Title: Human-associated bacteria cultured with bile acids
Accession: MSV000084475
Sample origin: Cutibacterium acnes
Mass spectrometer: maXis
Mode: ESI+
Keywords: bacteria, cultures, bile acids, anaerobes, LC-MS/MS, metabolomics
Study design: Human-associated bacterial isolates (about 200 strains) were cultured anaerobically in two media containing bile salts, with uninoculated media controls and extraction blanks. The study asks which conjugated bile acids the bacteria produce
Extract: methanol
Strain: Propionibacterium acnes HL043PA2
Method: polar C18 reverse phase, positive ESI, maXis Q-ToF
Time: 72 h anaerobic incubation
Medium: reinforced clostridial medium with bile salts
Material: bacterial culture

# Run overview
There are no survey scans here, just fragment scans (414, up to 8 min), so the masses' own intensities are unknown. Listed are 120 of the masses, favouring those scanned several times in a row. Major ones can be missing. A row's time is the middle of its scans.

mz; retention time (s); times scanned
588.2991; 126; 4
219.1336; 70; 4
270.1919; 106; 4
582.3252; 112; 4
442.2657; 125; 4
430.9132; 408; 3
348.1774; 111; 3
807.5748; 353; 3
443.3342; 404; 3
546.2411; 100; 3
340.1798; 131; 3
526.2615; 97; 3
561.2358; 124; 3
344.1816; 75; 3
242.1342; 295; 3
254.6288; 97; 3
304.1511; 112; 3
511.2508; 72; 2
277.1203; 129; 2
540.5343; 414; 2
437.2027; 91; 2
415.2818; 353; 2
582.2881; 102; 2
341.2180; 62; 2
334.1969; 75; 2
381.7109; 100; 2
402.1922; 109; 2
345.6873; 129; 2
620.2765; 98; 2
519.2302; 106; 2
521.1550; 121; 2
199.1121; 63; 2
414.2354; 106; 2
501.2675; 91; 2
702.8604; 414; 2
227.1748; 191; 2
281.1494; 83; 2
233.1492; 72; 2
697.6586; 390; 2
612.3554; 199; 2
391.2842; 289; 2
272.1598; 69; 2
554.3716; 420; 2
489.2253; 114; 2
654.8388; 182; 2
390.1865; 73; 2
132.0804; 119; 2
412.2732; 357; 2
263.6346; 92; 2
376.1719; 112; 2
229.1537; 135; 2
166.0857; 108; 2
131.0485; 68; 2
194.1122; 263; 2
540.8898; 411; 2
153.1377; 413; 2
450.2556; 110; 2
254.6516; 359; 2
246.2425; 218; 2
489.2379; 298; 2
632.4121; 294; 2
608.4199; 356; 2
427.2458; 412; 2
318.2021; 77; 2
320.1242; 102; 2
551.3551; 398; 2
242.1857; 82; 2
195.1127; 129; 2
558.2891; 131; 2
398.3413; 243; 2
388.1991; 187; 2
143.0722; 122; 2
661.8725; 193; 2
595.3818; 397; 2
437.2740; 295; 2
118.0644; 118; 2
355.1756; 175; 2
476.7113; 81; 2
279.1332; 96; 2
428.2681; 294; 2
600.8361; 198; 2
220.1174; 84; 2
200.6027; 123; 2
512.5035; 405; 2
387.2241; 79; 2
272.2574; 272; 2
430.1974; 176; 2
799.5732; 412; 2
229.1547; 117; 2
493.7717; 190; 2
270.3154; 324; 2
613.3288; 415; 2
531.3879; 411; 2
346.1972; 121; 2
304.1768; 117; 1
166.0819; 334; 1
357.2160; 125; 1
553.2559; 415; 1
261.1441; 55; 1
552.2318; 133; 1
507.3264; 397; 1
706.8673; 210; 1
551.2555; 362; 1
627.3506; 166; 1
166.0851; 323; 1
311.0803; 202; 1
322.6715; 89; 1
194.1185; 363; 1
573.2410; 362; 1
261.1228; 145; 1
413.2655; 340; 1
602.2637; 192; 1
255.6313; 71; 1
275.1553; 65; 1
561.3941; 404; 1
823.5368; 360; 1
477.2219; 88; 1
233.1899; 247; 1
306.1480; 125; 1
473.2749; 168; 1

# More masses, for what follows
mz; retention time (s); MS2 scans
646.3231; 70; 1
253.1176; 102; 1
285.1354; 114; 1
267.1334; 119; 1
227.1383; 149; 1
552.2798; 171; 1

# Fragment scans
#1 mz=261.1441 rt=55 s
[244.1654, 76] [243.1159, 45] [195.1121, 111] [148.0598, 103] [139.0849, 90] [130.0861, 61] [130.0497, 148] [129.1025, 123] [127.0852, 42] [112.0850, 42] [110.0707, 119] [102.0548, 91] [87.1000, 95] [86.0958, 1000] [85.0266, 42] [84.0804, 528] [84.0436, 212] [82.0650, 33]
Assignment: C11H20N2O5, [M+H]+: Leu-Glu or an isomer (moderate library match). OC(=O)CCC(NC(=O)C(N)CC(C)C)C(=O)O. (Carboxylic acids and derivatives).
Fragment ions: 148.0598 C5H10NO4+; 130.0861 C6H12NO2+; 130.0497 C5H8NO3+; 129.1025 C6H13N2O+; 102.0548 C4H8NO2+; 86.0958 C5H12N+; 84.0804 C5H10N+; 84.0436 C4H6NO+

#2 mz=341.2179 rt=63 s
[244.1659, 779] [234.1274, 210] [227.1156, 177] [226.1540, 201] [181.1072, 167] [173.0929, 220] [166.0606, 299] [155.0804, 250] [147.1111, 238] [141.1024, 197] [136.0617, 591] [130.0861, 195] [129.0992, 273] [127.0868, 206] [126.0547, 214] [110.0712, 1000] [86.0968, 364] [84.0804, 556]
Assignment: [M+H]+ of C16H28N4O4; a weak lead is prolylprolyllysine, NCCCCC(NC(=O)C1CCCN1C(=O)C1CCCN1)C(=O)O or something close to it. This scan alone may not settle the call. Confidence 0.69.
Ranked candidates for C16H28N4O4 [M+H]+: prolylprolyllysine, NCCCCC(NC(=O)C1CCCN1C(=O)C1CCCN1)C(=O)O (32%); not listed (68%)
Fragment ions: 244.1659 C11H22N3O3+ loss of C5H7NO; 227.1156 C11H17NO4+•; 226.1540 C11H20N3O2+; 173.0929 C7H13N2O3+; 166.0606 C7H8N3O2+; 141.1024 C7H13N2O+; 130.0861 C6H12NO2+; 127.0868 C6H11N2O+; 126.0547 C6H8NO2+; 110.0712 C5H8N3+; 86.0968 C5H12N+; 84.0804 C5H10N+

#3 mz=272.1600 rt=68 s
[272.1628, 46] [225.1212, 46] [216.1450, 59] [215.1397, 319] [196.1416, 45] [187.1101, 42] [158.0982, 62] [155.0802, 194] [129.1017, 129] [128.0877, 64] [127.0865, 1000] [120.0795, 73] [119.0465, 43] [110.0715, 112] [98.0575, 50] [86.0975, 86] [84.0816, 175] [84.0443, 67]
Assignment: [M+H]+ of C12H21N3O4; a weak lead is Gly-Pro-Val, CC(C)C(NC(=O)C1CCCN1C(=O)CN)C(=O)O or something close to it. Confidence 0.64.
Fragment ions: 272.1628 C12H22N3O4+ (precursor); 215.1397 C10H19N2O3+ loss of C2H3NO; 129.1017 C6H13N2O+; 127.0865 C6H11N2O+; 110.0715 C5H8N3+; 84.0816 C5H10N+; 84.0443 C4H6NO+

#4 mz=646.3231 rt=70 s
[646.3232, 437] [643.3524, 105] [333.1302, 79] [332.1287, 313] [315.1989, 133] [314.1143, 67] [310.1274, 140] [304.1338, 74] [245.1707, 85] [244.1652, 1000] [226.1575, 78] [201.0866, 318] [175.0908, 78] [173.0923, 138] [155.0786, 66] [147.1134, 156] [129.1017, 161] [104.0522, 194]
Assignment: [M+H]+ of C27H47N7O9S; probably CSCCC(NC(=O)C(C)NC(=O)C(N)CCC(=O)O)C(=O)NC(C)C(=O)N1CCCC1C(=O)NC(CCCCN)C(=O)O or a near isomer. Confidence 0.70. Class: Polypeptides.
Fragment ions: 646.3232 C27H48N7O9S+ (precursor); 244.1652 C11H22N3O3+; 201.0866 C8H13N2O4+; 175.0908 C7H15N2OS+; 173.0923 C7H13N2O3+; 147.1134 C6H15N2O2+; 129.1017 C6H13N2O+; 104.0522 C4H10NS+

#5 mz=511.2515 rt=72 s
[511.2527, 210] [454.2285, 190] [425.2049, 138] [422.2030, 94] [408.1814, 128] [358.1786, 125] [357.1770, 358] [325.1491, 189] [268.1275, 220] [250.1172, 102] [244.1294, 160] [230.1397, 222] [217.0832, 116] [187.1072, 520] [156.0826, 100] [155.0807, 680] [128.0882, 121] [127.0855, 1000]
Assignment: [M+H]+ of C22H34N6O8; a weak lead is CC(NC(=O)C1CCCN1C(=O)CNC(=O)C1CC(O)CN1C(=O)C1CCCN1C(=O)CN)C(=O)O or something close to it. Confidence 0.68. Class: Polypeptides.
Fragment ions: 511.2527 C22H35N6O8+ (precursor); 454.2285 C20H32N5O7+ loss of C2H3NO; 422.2030 C19H28N5O6+ loss of C3H7NO2; 357.1770 C15H25N4O6+; 325.1491 C14H21N4O5+; 244.1294 C10H18N3O4+; 217.0832 C9H9N6O+; 187.1072 C8H15N2O3+; 155.0807 C7H11N2O2+

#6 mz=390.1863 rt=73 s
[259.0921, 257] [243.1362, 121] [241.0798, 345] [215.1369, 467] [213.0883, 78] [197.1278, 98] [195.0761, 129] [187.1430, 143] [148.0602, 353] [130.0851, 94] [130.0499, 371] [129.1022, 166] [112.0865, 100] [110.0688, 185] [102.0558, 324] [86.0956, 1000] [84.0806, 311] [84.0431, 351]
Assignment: [M+H]+ of C16H27N3O8; a weak lead is Leu-Glu-Glu, CC(C)CC(N)C(=O)NC(CCC(=O)O)C(=O)NC(CCC(=O)O)C(=O)O or something close to it. Confidence 0.52. Class: Polypeptides.
Ranked candidates for C16H27N3O8 [M+H]+: Leu-Glu-Glu, CC(C)CC(N)C(=O)NC(CCC(=O)O)C(=O)NC(CCC(=O)O)C(=O)O (40%); Ile-Glu-Glu, CCC(C)C(N)C(=O)NC(CCC(=O)O)C(=O)NC(CCC(=O)O)C(=O)O (6%); not listed (54%)
Fragment ions: 259.0921 C10H15N2O6+; 243.1362 C14H17N3O+•; 197.1278 C10H17N2O2+; 195.0761 C9H11N2O3+; 187.1430 C9H19N2O2+; 148.0602 C5H10NO4+; 130.0499 C5H8NO3+; 129.1022 C6H13N2O+; 112.0865 C5H10N3+; 102.0558 C4H8NO2+; 86.0956 C5H12N+; 84.0806 C5H10N+

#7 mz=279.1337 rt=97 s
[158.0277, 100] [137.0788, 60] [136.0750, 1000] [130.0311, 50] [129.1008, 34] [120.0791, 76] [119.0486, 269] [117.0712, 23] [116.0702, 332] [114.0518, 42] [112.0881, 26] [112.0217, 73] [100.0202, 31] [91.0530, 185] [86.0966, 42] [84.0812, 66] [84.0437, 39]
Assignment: [M+H]+ of C14H18N2O4: tyrosyl-proline, NC(Cc1ccc(O)cc1)C(=O)N1CCCC1C(=O)O, or an isomer much like it. Confidence 0.95. Class: Carboxylic acids and derivatives.
Fragment ions: 136.0750 C8H10NO+; 119.0486 C8H7O+; 116.0702 C5H10NO2+; 86.0966 C5H12N+; 84.0812 C5H10N+

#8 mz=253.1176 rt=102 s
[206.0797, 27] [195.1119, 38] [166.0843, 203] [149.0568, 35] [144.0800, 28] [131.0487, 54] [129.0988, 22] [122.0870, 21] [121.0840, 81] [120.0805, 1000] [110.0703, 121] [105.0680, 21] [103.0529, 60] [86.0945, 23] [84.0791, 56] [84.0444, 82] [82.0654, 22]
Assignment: [M+H]+ of C12H16N2O4; a weak lead is Ser-phe, NC(CO)C(=O)NC(Cc1ccccc1)C(=O)O or something close to it. Confidence 0.65. Class: Carboxylic acids and derivatives.
Fragment ions: 131.0487 C9H7O+; 120.0805 C8H10N+; 84.0444 C4H6NO+

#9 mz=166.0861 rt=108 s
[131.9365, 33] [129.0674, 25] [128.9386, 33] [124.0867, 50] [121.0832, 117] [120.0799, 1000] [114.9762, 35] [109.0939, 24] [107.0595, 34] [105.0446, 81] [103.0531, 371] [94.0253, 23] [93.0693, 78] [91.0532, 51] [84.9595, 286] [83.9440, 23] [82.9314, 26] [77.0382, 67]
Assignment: [M+H]+ of C9H11NO2, probably Phenylalanine, NC(Cc1ccccc1)C(=O)O. This scan alone may not settle the call. Confidence 0.79.
Ranked candidates for C9H11NO2 [M+H]+: Phenylalanine, NC(Cc1ccccc1)C(=O)O (79%); not listed (21%)
Fragment ions: 120.0799 C8H10N+ phenylalanine immonium; 93.0693 C7H9+ loss of C2H3NO2; 77.0382 C6H5+ phenyl

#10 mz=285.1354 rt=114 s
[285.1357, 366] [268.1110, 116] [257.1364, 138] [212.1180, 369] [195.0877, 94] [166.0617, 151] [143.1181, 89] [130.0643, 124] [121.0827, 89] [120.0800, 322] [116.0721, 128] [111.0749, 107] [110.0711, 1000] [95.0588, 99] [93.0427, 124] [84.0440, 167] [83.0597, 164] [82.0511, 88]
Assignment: [M+H]+ of C15H16N4O2; a weak lead is CYCLO(-HIS-PHE), O=C1NC(Cc2cnc[nH]2)C(=O)NC1Cc1ccccc1 or something close to it. Confidence 0.58. Class: Carboxylic acids and derivatives.
Fragment ions: 285.1357 C15H17N4O2+ (precursor); 212.1180 C13H14N3+ loss of C2H3NO2; 195.0877 C8H11N4O2+ loss of C7H6; 166.0617 C7H8N3O2+; 130.0643 C9H8N+; 120.0800 C8H10N+; 110.0711 C5H8N3+; 84.0440 C4H6NO+; 83.0597 C4H7N2+

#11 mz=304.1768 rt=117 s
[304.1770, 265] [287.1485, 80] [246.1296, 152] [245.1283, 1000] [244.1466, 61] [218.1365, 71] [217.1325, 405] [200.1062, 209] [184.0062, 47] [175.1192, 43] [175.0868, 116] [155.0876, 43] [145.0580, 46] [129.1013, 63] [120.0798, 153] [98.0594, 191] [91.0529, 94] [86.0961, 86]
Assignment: [M+H]+ of C15H21N5O2; probably N=C(N)NCCCC1NC(=O)C(Cc2ccccc2)NC1=O or a near isomer. Confidence 0.73. Class: Carboxylic acids and derivatives.
Fragment ions: 304.1770 C15H22N5O2+ (precursor); 287.1485 C15H19N4O2+ loss of NH3; 245.1283 C14H17N2O2+ loss of CH5N3; 217.1325 C13H17N2O+ loss of C2H5N3O; 200.1062 C13H14NO+; 175.1192 C6H15N4O2+; 175.0868 C10H11N2O+; 120.0798 C8H10N+; 98.0594 C5H8NO+; 86.0961 C5H12N+

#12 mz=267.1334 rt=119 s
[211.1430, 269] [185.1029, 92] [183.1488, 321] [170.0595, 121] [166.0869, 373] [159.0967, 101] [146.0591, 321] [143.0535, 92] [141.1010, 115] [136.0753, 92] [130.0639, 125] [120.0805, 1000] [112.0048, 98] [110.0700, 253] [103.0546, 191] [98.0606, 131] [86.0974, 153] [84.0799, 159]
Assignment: [M+H]+ of C13H18N2O4; a weak lead is H-Thr-Phe-OH, CC(O)C(N)C(=O)NC(Cc1ccccc1)C(=O)O or something close to it. Confidence 0.56. Class: Carboxylic acids and derivatives.
Ranked candidates for C13H18N2O4 [M+H]+: H-Thr-Phe-OH, CC(O)C(N)C(=O)NC(Cc1ccccc1)C(=O)O (16%); 2-(2-hydroxypropylcarbamoylamino)-3-phenylpropanoic acid, CC(O)CNC(=O)NC(Cc1ccccc1)C(=O)O (3%); not listed (81%)
Fragment ions: 211.1430 C11H19N2O2+ loss of C2O2; 183.1488 C10H19N2O+ loss of C3O3; 170.0595 C11H8NO+; 166.0869 C9H12NO2+; 146.0591 C9H8NO+; 136.0753 C8H10NO+; 120.0805 C8H10N+; 103.0546 C8H7+; 98.0606 C5H8NO+; 86.0974 C5H12N+; 84.0799 C5H10N+

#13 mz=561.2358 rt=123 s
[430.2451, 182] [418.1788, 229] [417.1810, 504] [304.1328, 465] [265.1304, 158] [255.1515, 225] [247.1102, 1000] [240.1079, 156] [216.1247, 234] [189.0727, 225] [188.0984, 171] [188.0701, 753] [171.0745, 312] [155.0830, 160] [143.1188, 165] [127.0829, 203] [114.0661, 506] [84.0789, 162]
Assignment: [M+NH4]+ of C23H34N3O10P; probably phosphoramidon, CC(C)CC(NP(=O)(O)OC1OC(C)C(O)C(O)C1O)C(=O)NC(Cc1c[nH]c2ccccc12)C(=O)O or a near isomer. This scan alone may not settle the call. Confidence 0.76.
Ranked candidates for C23H34N3O10P [M+NH4]+: phosphoramidon, CC(C)CC(NP(=O)(O)OC1OC(C)C(O)C(O)C1O)C(=O)NC(Cc1c[nH]c2ccccc12)C(=O)O (40%); not listed (60%)
Fragment ions: 418.1788 C22H29NO5P+; 417.1810 C21H28N3O4P+•; 304.1328 C20H18NO2+; 240.1079 C8H18NO7+; 188.0701 C11H10NO2+; 155.0830 C5H16O3P+; 143.1188 C7H15N2O+; 114.0661 C4H8N3O+

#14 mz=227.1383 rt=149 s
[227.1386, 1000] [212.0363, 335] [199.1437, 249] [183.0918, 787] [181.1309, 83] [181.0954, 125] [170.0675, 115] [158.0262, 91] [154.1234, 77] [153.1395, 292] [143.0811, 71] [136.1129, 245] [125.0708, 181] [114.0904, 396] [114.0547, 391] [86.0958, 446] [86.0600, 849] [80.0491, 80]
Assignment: [M+H]+ of C11H18N2O3; probably cyclo(L-Leu-L-4-Hyp), CC(C)CC1NC(=O)C2CC(O)CN2C1=O or a near isomer. Confidence 0.82. Class: Carboxylic acids and derivatives.
Ranked candidates for C11H18N2O3 [M+H]+: cyclo(L-Leu-L-4-Hyp), CC(C)CC1NC(=O)C2CC(O)CN2C1=O (25%); CC(C)CC1NC(=O)C2C(O)CCN2C1=O (13%); CCC(C)C1NC(=O)C2CC(O)CN2C1=O (5%); not listed (57%)
Fragment ions: 227.1386 C11H19N2O3+ (precursor); 199.1437 C10H19N2O2+ loss of CO; 154.1234 C9H16NO+ loss of C2H3NO2; 153.1395 C9H17N2+ loss of C2H2O3; 143.0811 C6H11N2O2+ loss of C5H8O; 136.1129 C9H14N+ loss of C2H5NO3; 125.0708 C6H9N2O+; 114.0904 C6H12NO+; 114.0547 C5H8NO2+; 86.0958 C5H12N+; 86.0600 C4H8NO+; 80.0491 C5H6N+

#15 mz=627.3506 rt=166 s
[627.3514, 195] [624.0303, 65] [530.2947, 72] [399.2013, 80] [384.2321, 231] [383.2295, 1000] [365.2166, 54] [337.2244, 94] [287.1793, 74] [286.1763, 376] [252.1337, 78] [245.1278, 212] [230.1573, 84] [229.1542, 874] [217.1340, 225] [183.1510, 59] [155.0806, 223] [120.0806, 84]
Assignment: [M+H]+ of C32H46N6O7; probably Isoleucine, L-prolyl-phenylalanyl-prolylglycyl-prolyl-, CCC(C)C(NC(=O)C1CCCN1C(=O)CNC(=O)C1CCCN1C(=O)C(Cc1ccccc1)NC(=O)C1CCCN1)C(=O)O or a near isomer. Confidence 0.70. Class: Polypeptides.
Fragment ions: 627.3514 C32H47N6O7+ (precursor); 530.2947 C27H40N5O6+ loss of C5H7NO; 399.2013 C21H27N4O4+; 383.2295 C18H31N4O5+; 365.2166 C18H29N4O4+; 337.2244 C17H29N4O3+; 286.1763 C13H24N3O4+; 252.1337 C12H18N3O3+; 245.1278 C14H17N2O2+; 229.1542 C11H21N2O3+; 217.1340 C13H17N2O+; 155.0806 C7H11N2O2+; 120.0806 C8H10N+

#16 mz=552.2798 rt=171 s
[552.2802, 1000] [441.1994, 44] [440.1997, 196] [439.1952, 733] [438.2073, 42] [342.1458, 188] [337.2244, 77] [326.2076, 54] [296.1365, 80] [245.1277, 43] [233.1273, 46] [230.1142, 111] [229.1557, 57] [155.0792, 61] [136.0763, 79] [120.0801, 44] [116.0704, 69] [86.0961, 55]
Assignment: [M+Na]+ of C27H39N5O6; a weak lead is CCC(C)C(NC(=O)C1CCCN1C(=O)C(Cc1ccccc1)NC(=O)C1CCCN1C(=O)CN)C(=O)O or something close to it. Confidence 0.51.
Ranked candidates for C27H39N5O6 [M+Na]+: CCC(C)C(NC(=O)C1CCCN1C(=O)C(Cc1ccccc1)NC(=O)C1CCCN1C(=O)CN)C(=O)O (11%); CC(C)CC(NC(=O)C1CCCN1C(=O)C(Cc1ccccc1)NC(=O)C1CCCN1C(=O)CN)C(=O)O (5%); not listed (84%)
Fragment ions: 552.2802 C27H39N5NaO6+ (precursor); 245.1277 C14H17N2O2+; 155.0792 C5H12N2NaO2+; 136.0763 C8H10NO+; 120.0801 C8H10N+; 116.0704 C5H10NO2+; 86.0961 C5H12N+

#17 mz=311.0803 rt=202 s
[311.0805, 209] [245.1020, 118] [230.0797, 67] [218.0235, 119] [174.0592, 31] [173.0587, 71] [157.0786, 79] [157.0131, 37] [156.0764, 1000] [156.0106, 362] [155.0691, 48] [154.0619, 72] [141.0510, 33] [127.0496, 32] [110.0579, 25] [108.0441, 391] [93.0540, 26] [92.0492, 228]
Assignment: [M+H]+ of C12H14N4O4S, probably Sulfadimethoxine, COc1cc(NS(=O)(=O)c2ccc(N)cc2)nc(OC)n1. Confidence 0.79. Class: Benzene and substituted derivatives.
Ranked candidates for C12H14N4O4S [M+H]+: Sulfadimethoxine, COc1cc(NS(=O)(=O)c2ccc(N)cc2)nc(OC)n1 (79%); sulphamoprine, COc1cc(OC)nc(NS(=O)(=O)c2ccc(N)cc2)n1 (9%); Sulfadoxine, COc1ncnc(NS(=O)(=O)c2ccc(N)cc2)c1OC (5%); not listed (7%)
Fragment ions: 311.0805 C12H15N4O4S+ (precursor); 245.1020 C12H13N4O2+ loss of H2O2S; 218.0235 C6H8N3O4S+ loss of C6H7N; 156.0764 C6H10N3O2+; 156.0106 C6H6NO2S+; 154.0619 C6H8N3O2+; 108.0441 C6H6NO+; 92.0492 C6H6N+

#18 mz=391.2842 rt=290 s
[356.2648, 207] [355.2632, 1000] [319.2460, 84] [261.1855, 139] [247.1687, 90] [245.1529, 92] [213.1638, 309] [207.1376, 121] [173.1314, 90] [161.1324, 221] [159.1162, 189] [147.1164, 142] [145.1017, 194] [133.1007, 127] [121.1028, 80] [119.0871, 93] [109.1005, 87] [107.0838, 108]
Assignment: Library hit: cholic acid; C24H40O5; [M+H-H2O]+; CC(CCC(=O)O)C1CCC2C3C(O)CC4CC(O)CCC4(C)C3CC(O)C12C. Belongs to Lipids and lipid-like molecules / Steroids and steroid derivatives.
Fragment ions: 355.2632 C24H35O2+ loss of 2 H2O; 261.1855 C17H25O2+; 247.1687 C16H23O2+; 245.1529 C16H21O2+; 213.1638 C16H21+; 207.1376 C13H19O2+; 173.1314 C13H17+; 161.1324 C12H17+; 159.1162 C12H15+; 147.1164 C11H15+; 145.1017 C11H13+; 133.1007 C10H13+; 109.1005 C8H13+

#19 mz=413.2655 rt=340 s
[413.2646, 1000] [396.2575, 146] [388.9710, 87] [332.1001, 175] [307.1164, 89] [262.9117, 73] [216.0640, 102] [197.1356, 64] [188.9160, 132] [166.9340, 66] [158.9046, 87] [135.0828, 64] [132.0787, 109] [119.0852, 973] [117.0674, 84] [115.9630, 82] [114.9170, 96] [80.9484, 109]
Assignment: [M+Na]+ of C24H38O4; a weak lead is 7alpha-hydroxy-3-oxo-5beta-cholan-24-oate, CC(CCC(=O)O)C1CCC2C3C(O)CC4CC(=O)CCC4(C)C3CCC12C or something close to it. This scan alone may not settle the call. Confidence 0.52.
Ranked candidates for C24H38O4 [M+Na]+: 7alpha-hydroxy-3-oxo-5beta-cholan-24-oate, CC(CCC(=O)O)C1CCC2C3C(O)CC4CC(=O)CCC4(C)C3CCC12C (19%); CC(CCC(=O)O)C1CCC2C3CC(=O)C4CC(O)CCC4(C)C3CCC12C (12%); Apocholic acid, CC(CCC(=O)O)C1CCC2=C3CCC4CC(O)CCC4(C)C3CC(O)C21C (10%); 3beta-Hydroxy-11-oxo-5beta-cholan-24-oic Acid, CC(CCC(=O)O)C1CCC2C3CCC4CC(O)CCC4(C)C3C(=O)CC12C (5%); not listed (54%)
Fragment ions: 413.2646 C24H38NaO4+ (precursor); 119.0852 C9H11+

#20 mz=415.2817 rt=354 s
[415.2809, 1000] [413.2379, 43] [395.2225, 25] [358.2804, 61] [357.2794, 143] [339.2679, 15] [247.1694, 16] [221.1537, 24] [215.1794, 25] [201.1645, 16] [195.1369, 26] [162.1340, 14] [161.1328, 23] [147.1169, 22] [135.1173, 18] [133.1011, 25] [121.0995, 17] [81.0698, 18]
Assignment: [M+Na]+ of C24H40O4: ChenoDeoxyCholic acid, CC(CCC(=O)O)C1CCC2C3C(O)CC4CC(O)CCC4(C)C3CCC12C, or an isomer much like it. Confidence 0.91. Class: Steroids and steroid derivatives.
Fragment ions: 415.2809 C24H40NaO4+ (precursor); 357.2794 C24H37O2+; 339.2679 C24H35O+; 247.1694 C16H23O2+; 221.1537 C14H21O2+; 215.1794 C16H23+; 201.1645 C15H21+; 195.1369 C12H19O2+; 161.1328 C12H17+; 147.1169 C11H15+; 135.1173 C10H15+; 133.1011 C10H13+; 81.0698 C6H9+

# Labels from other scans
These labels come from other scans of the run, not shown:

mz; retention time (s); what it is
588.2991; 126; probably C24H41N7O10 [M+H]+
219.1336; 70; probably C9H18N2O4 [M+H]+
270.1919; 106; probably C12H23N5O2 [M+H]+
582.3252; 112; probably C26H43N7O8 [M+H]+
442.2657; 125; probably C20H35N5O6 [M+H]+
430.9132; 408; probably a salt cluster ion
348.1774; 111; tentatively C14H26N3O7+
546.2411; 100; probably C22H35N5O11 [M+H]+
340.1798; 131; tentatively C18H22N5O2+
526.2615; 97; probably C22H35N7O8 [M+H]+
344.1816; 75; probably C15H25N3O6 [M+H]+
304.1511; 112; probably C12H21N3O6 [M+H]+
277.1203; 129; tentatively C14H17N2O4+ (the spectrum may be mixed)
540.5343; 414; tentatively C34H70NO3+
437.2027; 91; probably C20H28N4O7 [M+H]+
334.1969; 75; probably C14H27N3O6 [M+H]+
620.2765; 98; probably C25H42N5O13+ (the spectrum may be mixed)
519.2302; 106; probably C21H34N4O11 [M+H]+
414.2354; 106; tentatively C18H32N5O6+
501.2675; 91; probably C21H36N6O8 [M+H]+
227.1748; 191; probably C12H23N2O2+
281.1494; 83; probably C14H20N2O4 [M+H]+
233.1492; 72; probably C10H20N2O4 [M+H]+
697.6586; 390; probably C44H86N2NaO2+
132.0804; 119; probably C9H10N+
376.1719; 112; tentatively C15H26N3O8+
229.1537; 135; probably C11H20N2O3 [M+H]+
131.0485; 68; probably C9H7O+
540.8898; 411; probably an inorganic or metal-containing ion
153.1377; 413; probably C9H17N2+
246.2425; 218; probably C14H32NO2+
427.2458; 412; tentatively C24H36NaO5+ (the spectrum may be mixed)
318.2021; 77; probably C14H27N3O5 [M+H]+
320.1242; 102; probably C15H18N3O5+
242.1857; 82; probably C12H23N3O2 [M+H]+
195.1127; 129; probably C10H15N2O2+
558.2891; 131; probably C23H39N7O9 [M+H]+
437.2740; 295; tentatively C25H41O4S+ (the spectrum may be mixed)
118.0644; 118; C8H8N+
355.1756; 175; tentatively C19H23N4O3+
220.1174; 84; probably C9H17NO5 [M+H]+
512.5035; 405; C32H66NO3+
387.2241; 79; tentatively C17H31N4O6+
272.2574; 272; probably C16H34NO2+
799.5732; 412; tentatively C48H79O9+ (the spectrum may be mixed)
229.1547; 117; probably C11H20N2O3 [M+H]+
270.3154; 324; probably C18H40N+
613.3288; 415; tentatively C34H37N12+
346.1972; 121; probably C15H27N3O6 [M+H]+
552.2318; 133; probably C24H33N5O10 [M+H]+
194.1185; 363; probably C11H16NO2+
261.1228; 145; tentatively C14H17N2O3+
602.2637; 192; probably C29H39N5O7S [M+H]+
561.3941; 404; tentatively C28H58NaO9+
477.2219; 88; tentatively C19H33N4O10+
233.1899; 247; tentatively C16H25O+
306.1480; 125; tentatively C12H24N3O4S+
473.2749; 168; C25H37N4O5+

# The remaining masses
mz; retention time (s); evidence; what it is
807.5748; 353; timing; probably [2M+Na]+ of the molecule that gives 415.2818 (ChenoDeoxyCholic acid or an isomer)
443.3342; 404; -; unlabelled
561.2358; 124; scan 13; likely phosphoramidon or an isomer, C23H34N3O10P [M+NH4]+
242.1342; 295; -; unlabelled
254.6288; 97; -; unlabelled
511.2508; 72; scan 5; tentatively CC(NC(=O)C1CCCN1C(=O)CNC(=O)C1CC(O)CN1C(=O)C1CCCN1C(=O)CN)C(=O)O or an isomer, C22H34N6O8 [M+H]+
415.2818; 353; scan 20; ChenoDeoxyCholic acid or an isomer, C24H40O4 [M+Na]+
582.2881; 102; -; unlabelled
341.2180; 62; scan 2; tentatively prolylprolyllysine or an isomer, C16H28N4O4 [M+H]+
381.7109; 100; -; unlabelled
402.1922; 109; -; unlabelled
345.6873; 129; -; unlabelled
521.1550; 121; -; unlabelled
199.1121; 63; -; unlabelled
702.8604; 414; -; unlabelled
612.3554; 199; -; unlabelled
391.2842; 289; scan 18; putatively cholic acid, C24H40O5 [M+H-H2O]+
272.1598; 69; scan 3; tentatively Gly-Pro-Val or an isomer, C12H21N3O4 [M+H]+
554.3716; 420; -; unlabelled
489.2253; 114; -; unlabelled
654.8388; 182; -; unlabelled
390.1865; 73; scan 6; tentatively Leu-Glu-Glu or an isomer, C16H27N3O8 [M+H]+
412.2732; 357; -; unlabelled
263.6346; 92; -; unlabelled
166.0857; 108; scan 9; likely Phenylalanine, C9H11NO2 [M+H]+
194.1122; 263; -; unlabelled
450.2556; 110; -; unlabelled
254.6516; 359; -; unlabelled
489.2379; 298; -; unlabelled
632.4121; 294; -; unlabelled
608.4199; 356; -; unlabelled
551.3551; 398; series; probably an ethoxylated polymer, one of a series 44.026 Da apart in neutral mass
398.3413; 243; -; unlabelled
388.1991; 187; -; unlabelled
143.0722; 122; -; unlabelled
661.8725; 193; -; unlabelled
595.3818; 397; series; probably an ethoxylated polymer, one of a series 44.026 Da apart in neutral mass
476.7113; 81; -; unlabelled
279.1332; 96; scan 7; tyrosyl-proline or an isomer, C14H18N2O4 [M+H]+
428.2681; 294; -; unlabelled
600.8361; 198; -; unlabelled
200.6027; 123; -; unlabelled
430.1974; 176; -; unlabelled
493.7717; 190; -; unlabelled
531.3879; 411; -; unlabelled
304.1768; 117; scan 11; likely N=C(N)NCCCC1NC(=O)C(Cc2ccccc2)NC1=O or an isomer, C15H21N5O2 [M+H]+
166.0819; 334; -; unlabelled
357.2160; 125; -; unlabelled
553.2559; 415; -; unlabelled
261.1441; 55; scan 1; tentatively Leu-Glu or an isomer, C11H20N2O5 [M+H]+
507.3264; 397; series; probably an ethoxylated polymer, one of a series 44.026 Da apart in neutral mass
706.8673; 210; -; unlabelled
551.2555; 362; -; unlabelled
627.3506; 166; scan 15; likely Isoleucine, L-prolyl-phenylalanyl-prolylglycyl-prolyl- or an isomer, C32H46N6O7 [M+H]+
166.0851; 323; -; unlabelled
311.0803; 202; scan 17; likely Sulfadimethoxine, C12H14N4O4S [M+H]+, often an added standard
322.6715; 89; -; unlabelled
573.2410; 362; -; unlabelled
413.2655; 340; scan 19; tentatively 7alpha-hydroxy-3-oxo-5beta-cholan-24-oate or an isomer, C24H38O4 [M+Na]+
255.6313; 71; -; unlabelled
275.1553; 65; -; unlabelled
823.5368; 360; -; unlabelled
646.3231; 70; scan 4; likely CSCCC(NC(=O)C(C)NC(=O)C(N)CCC(=O)O)C(=O)NC(C)C(=O)N1CCCC1C(=O)NC(CCCCN)C(=O)O or an isomer, C27H47N7O9S [M+H]+
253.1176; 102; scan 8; tentatively Ser-phe or an isomer, C12H16N2O4 [M+H]+
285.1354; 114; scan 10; tentatively CYCLO(-HIS-PHE) or an isomer, C15H16N4O2 [M+H]+
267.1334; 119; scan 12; tentatively H-Thr-Phe-OH or an isomer, C13H18N2O4 [M+H]+
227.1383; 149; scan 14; likely cyclo(L-Leu-L-4-Hyp) or an isomer, C11H18N2O3 [M+H]+
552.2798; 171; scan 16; tentatively CCC(C)C(NC(=O)C1CCCN1C(=O)C(Cc1ccccc1)NC(=O)C1CCCN1C(=O)CN)C(=O)O or an isomer, C27H39N5O6 [M+Na]+

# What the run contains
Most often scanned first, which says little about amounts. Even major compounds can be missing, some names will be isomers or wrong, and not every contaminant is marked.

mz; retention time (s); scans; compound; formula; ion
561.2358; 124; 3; likely phosphoramidon or an isomer; C23H34N3O10P; [M+NH4]+
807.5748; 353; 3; ChenoDeoxyCholic acid or an isomer; C24H40O4; probably [2M+Na]+
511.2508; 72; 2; tentatively CC(NC(=O)C1CCCN1C(=O)CNC(=O)C1CC(O)CN1C(=O)C1CCCN1C(=O)CN)C(=O)O or an isomer; C22H34N6O8; [M+H]+
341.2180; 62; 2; tentatively prolylprolyllysine or an isomer; C16H28N4O4; [M+H]+
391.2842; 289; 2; putatively cholic acid; C24H40O5; [M+H-H2O]+
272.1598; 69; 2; tentatively Gly-Pro-Val or an isomer; C12H21N3O4; [M+H]+
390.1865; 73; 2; tentatively Leu-Glu-Glu or an isomer; C16H27N3O8; [M+H]+
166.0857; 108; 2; likely Phenylalanine; C9H11NO2; [M+H]+
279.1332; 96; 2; tyrosyl-proline or an isomer; C14H18N2O4; [M+H]+
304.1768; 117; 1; likely N=C(N)NCCCC1NC(=O)C(Cc2ccccc2)NC1=O or an isomer; C15H21N5O2; [M+H]+
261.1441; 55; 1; tentatively Leu-Glu or an isomer; C11H20N2O5; [M+H]+
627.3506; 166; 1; likely Isoleucine, L-prolyl-phenylalanyl-prolylglycyl-prolyl- or an isomer; C32H46N6O7; [M+H]+
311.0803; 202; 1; likely Sulfadimethoxine, often an added standard; C12H14N4O4S; [M+H]+
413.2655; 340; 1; tentatively 7alpha-hydroxy-3-oxo-5beta-cholan-24-oate or an isomer; C24H38O4; [M+Na]+
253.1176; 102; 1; tentatively Ser-phe or an isomer; C12H16N2O4; [M+H]+
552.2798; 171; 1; tentatively CCC(C)C(NC(=O)C1CCCN1C(=O)C(Cc1ccccc1)NC(=O)C1CCCN1C(=O)CN)C(=O)O or an isomer; C27H39N5O6; [M+Na]+
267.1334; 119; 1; tentatively H-Thr-Phe-OH or an isomer; C13H18N2O4; [M+H]+
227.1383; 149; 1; likely cyclo(L-Leu-L-4-Hyp) or an isomer; C11H18N2O3; [M+H]+
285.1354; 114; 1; tentatively CYCLO(-HIS-PHE) or an isomer; C15H16N4O2; [M+H]+
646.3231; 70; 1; likely CSCCC(NC(=O)C(C)NC(=O)C(N)CCC(=O)O)C(=O)NC(C)C(=O)N1CCCC1C(=O)NC(CCCCN)C(=O)O or an isomer; C27H47N7O9S; [M+H]+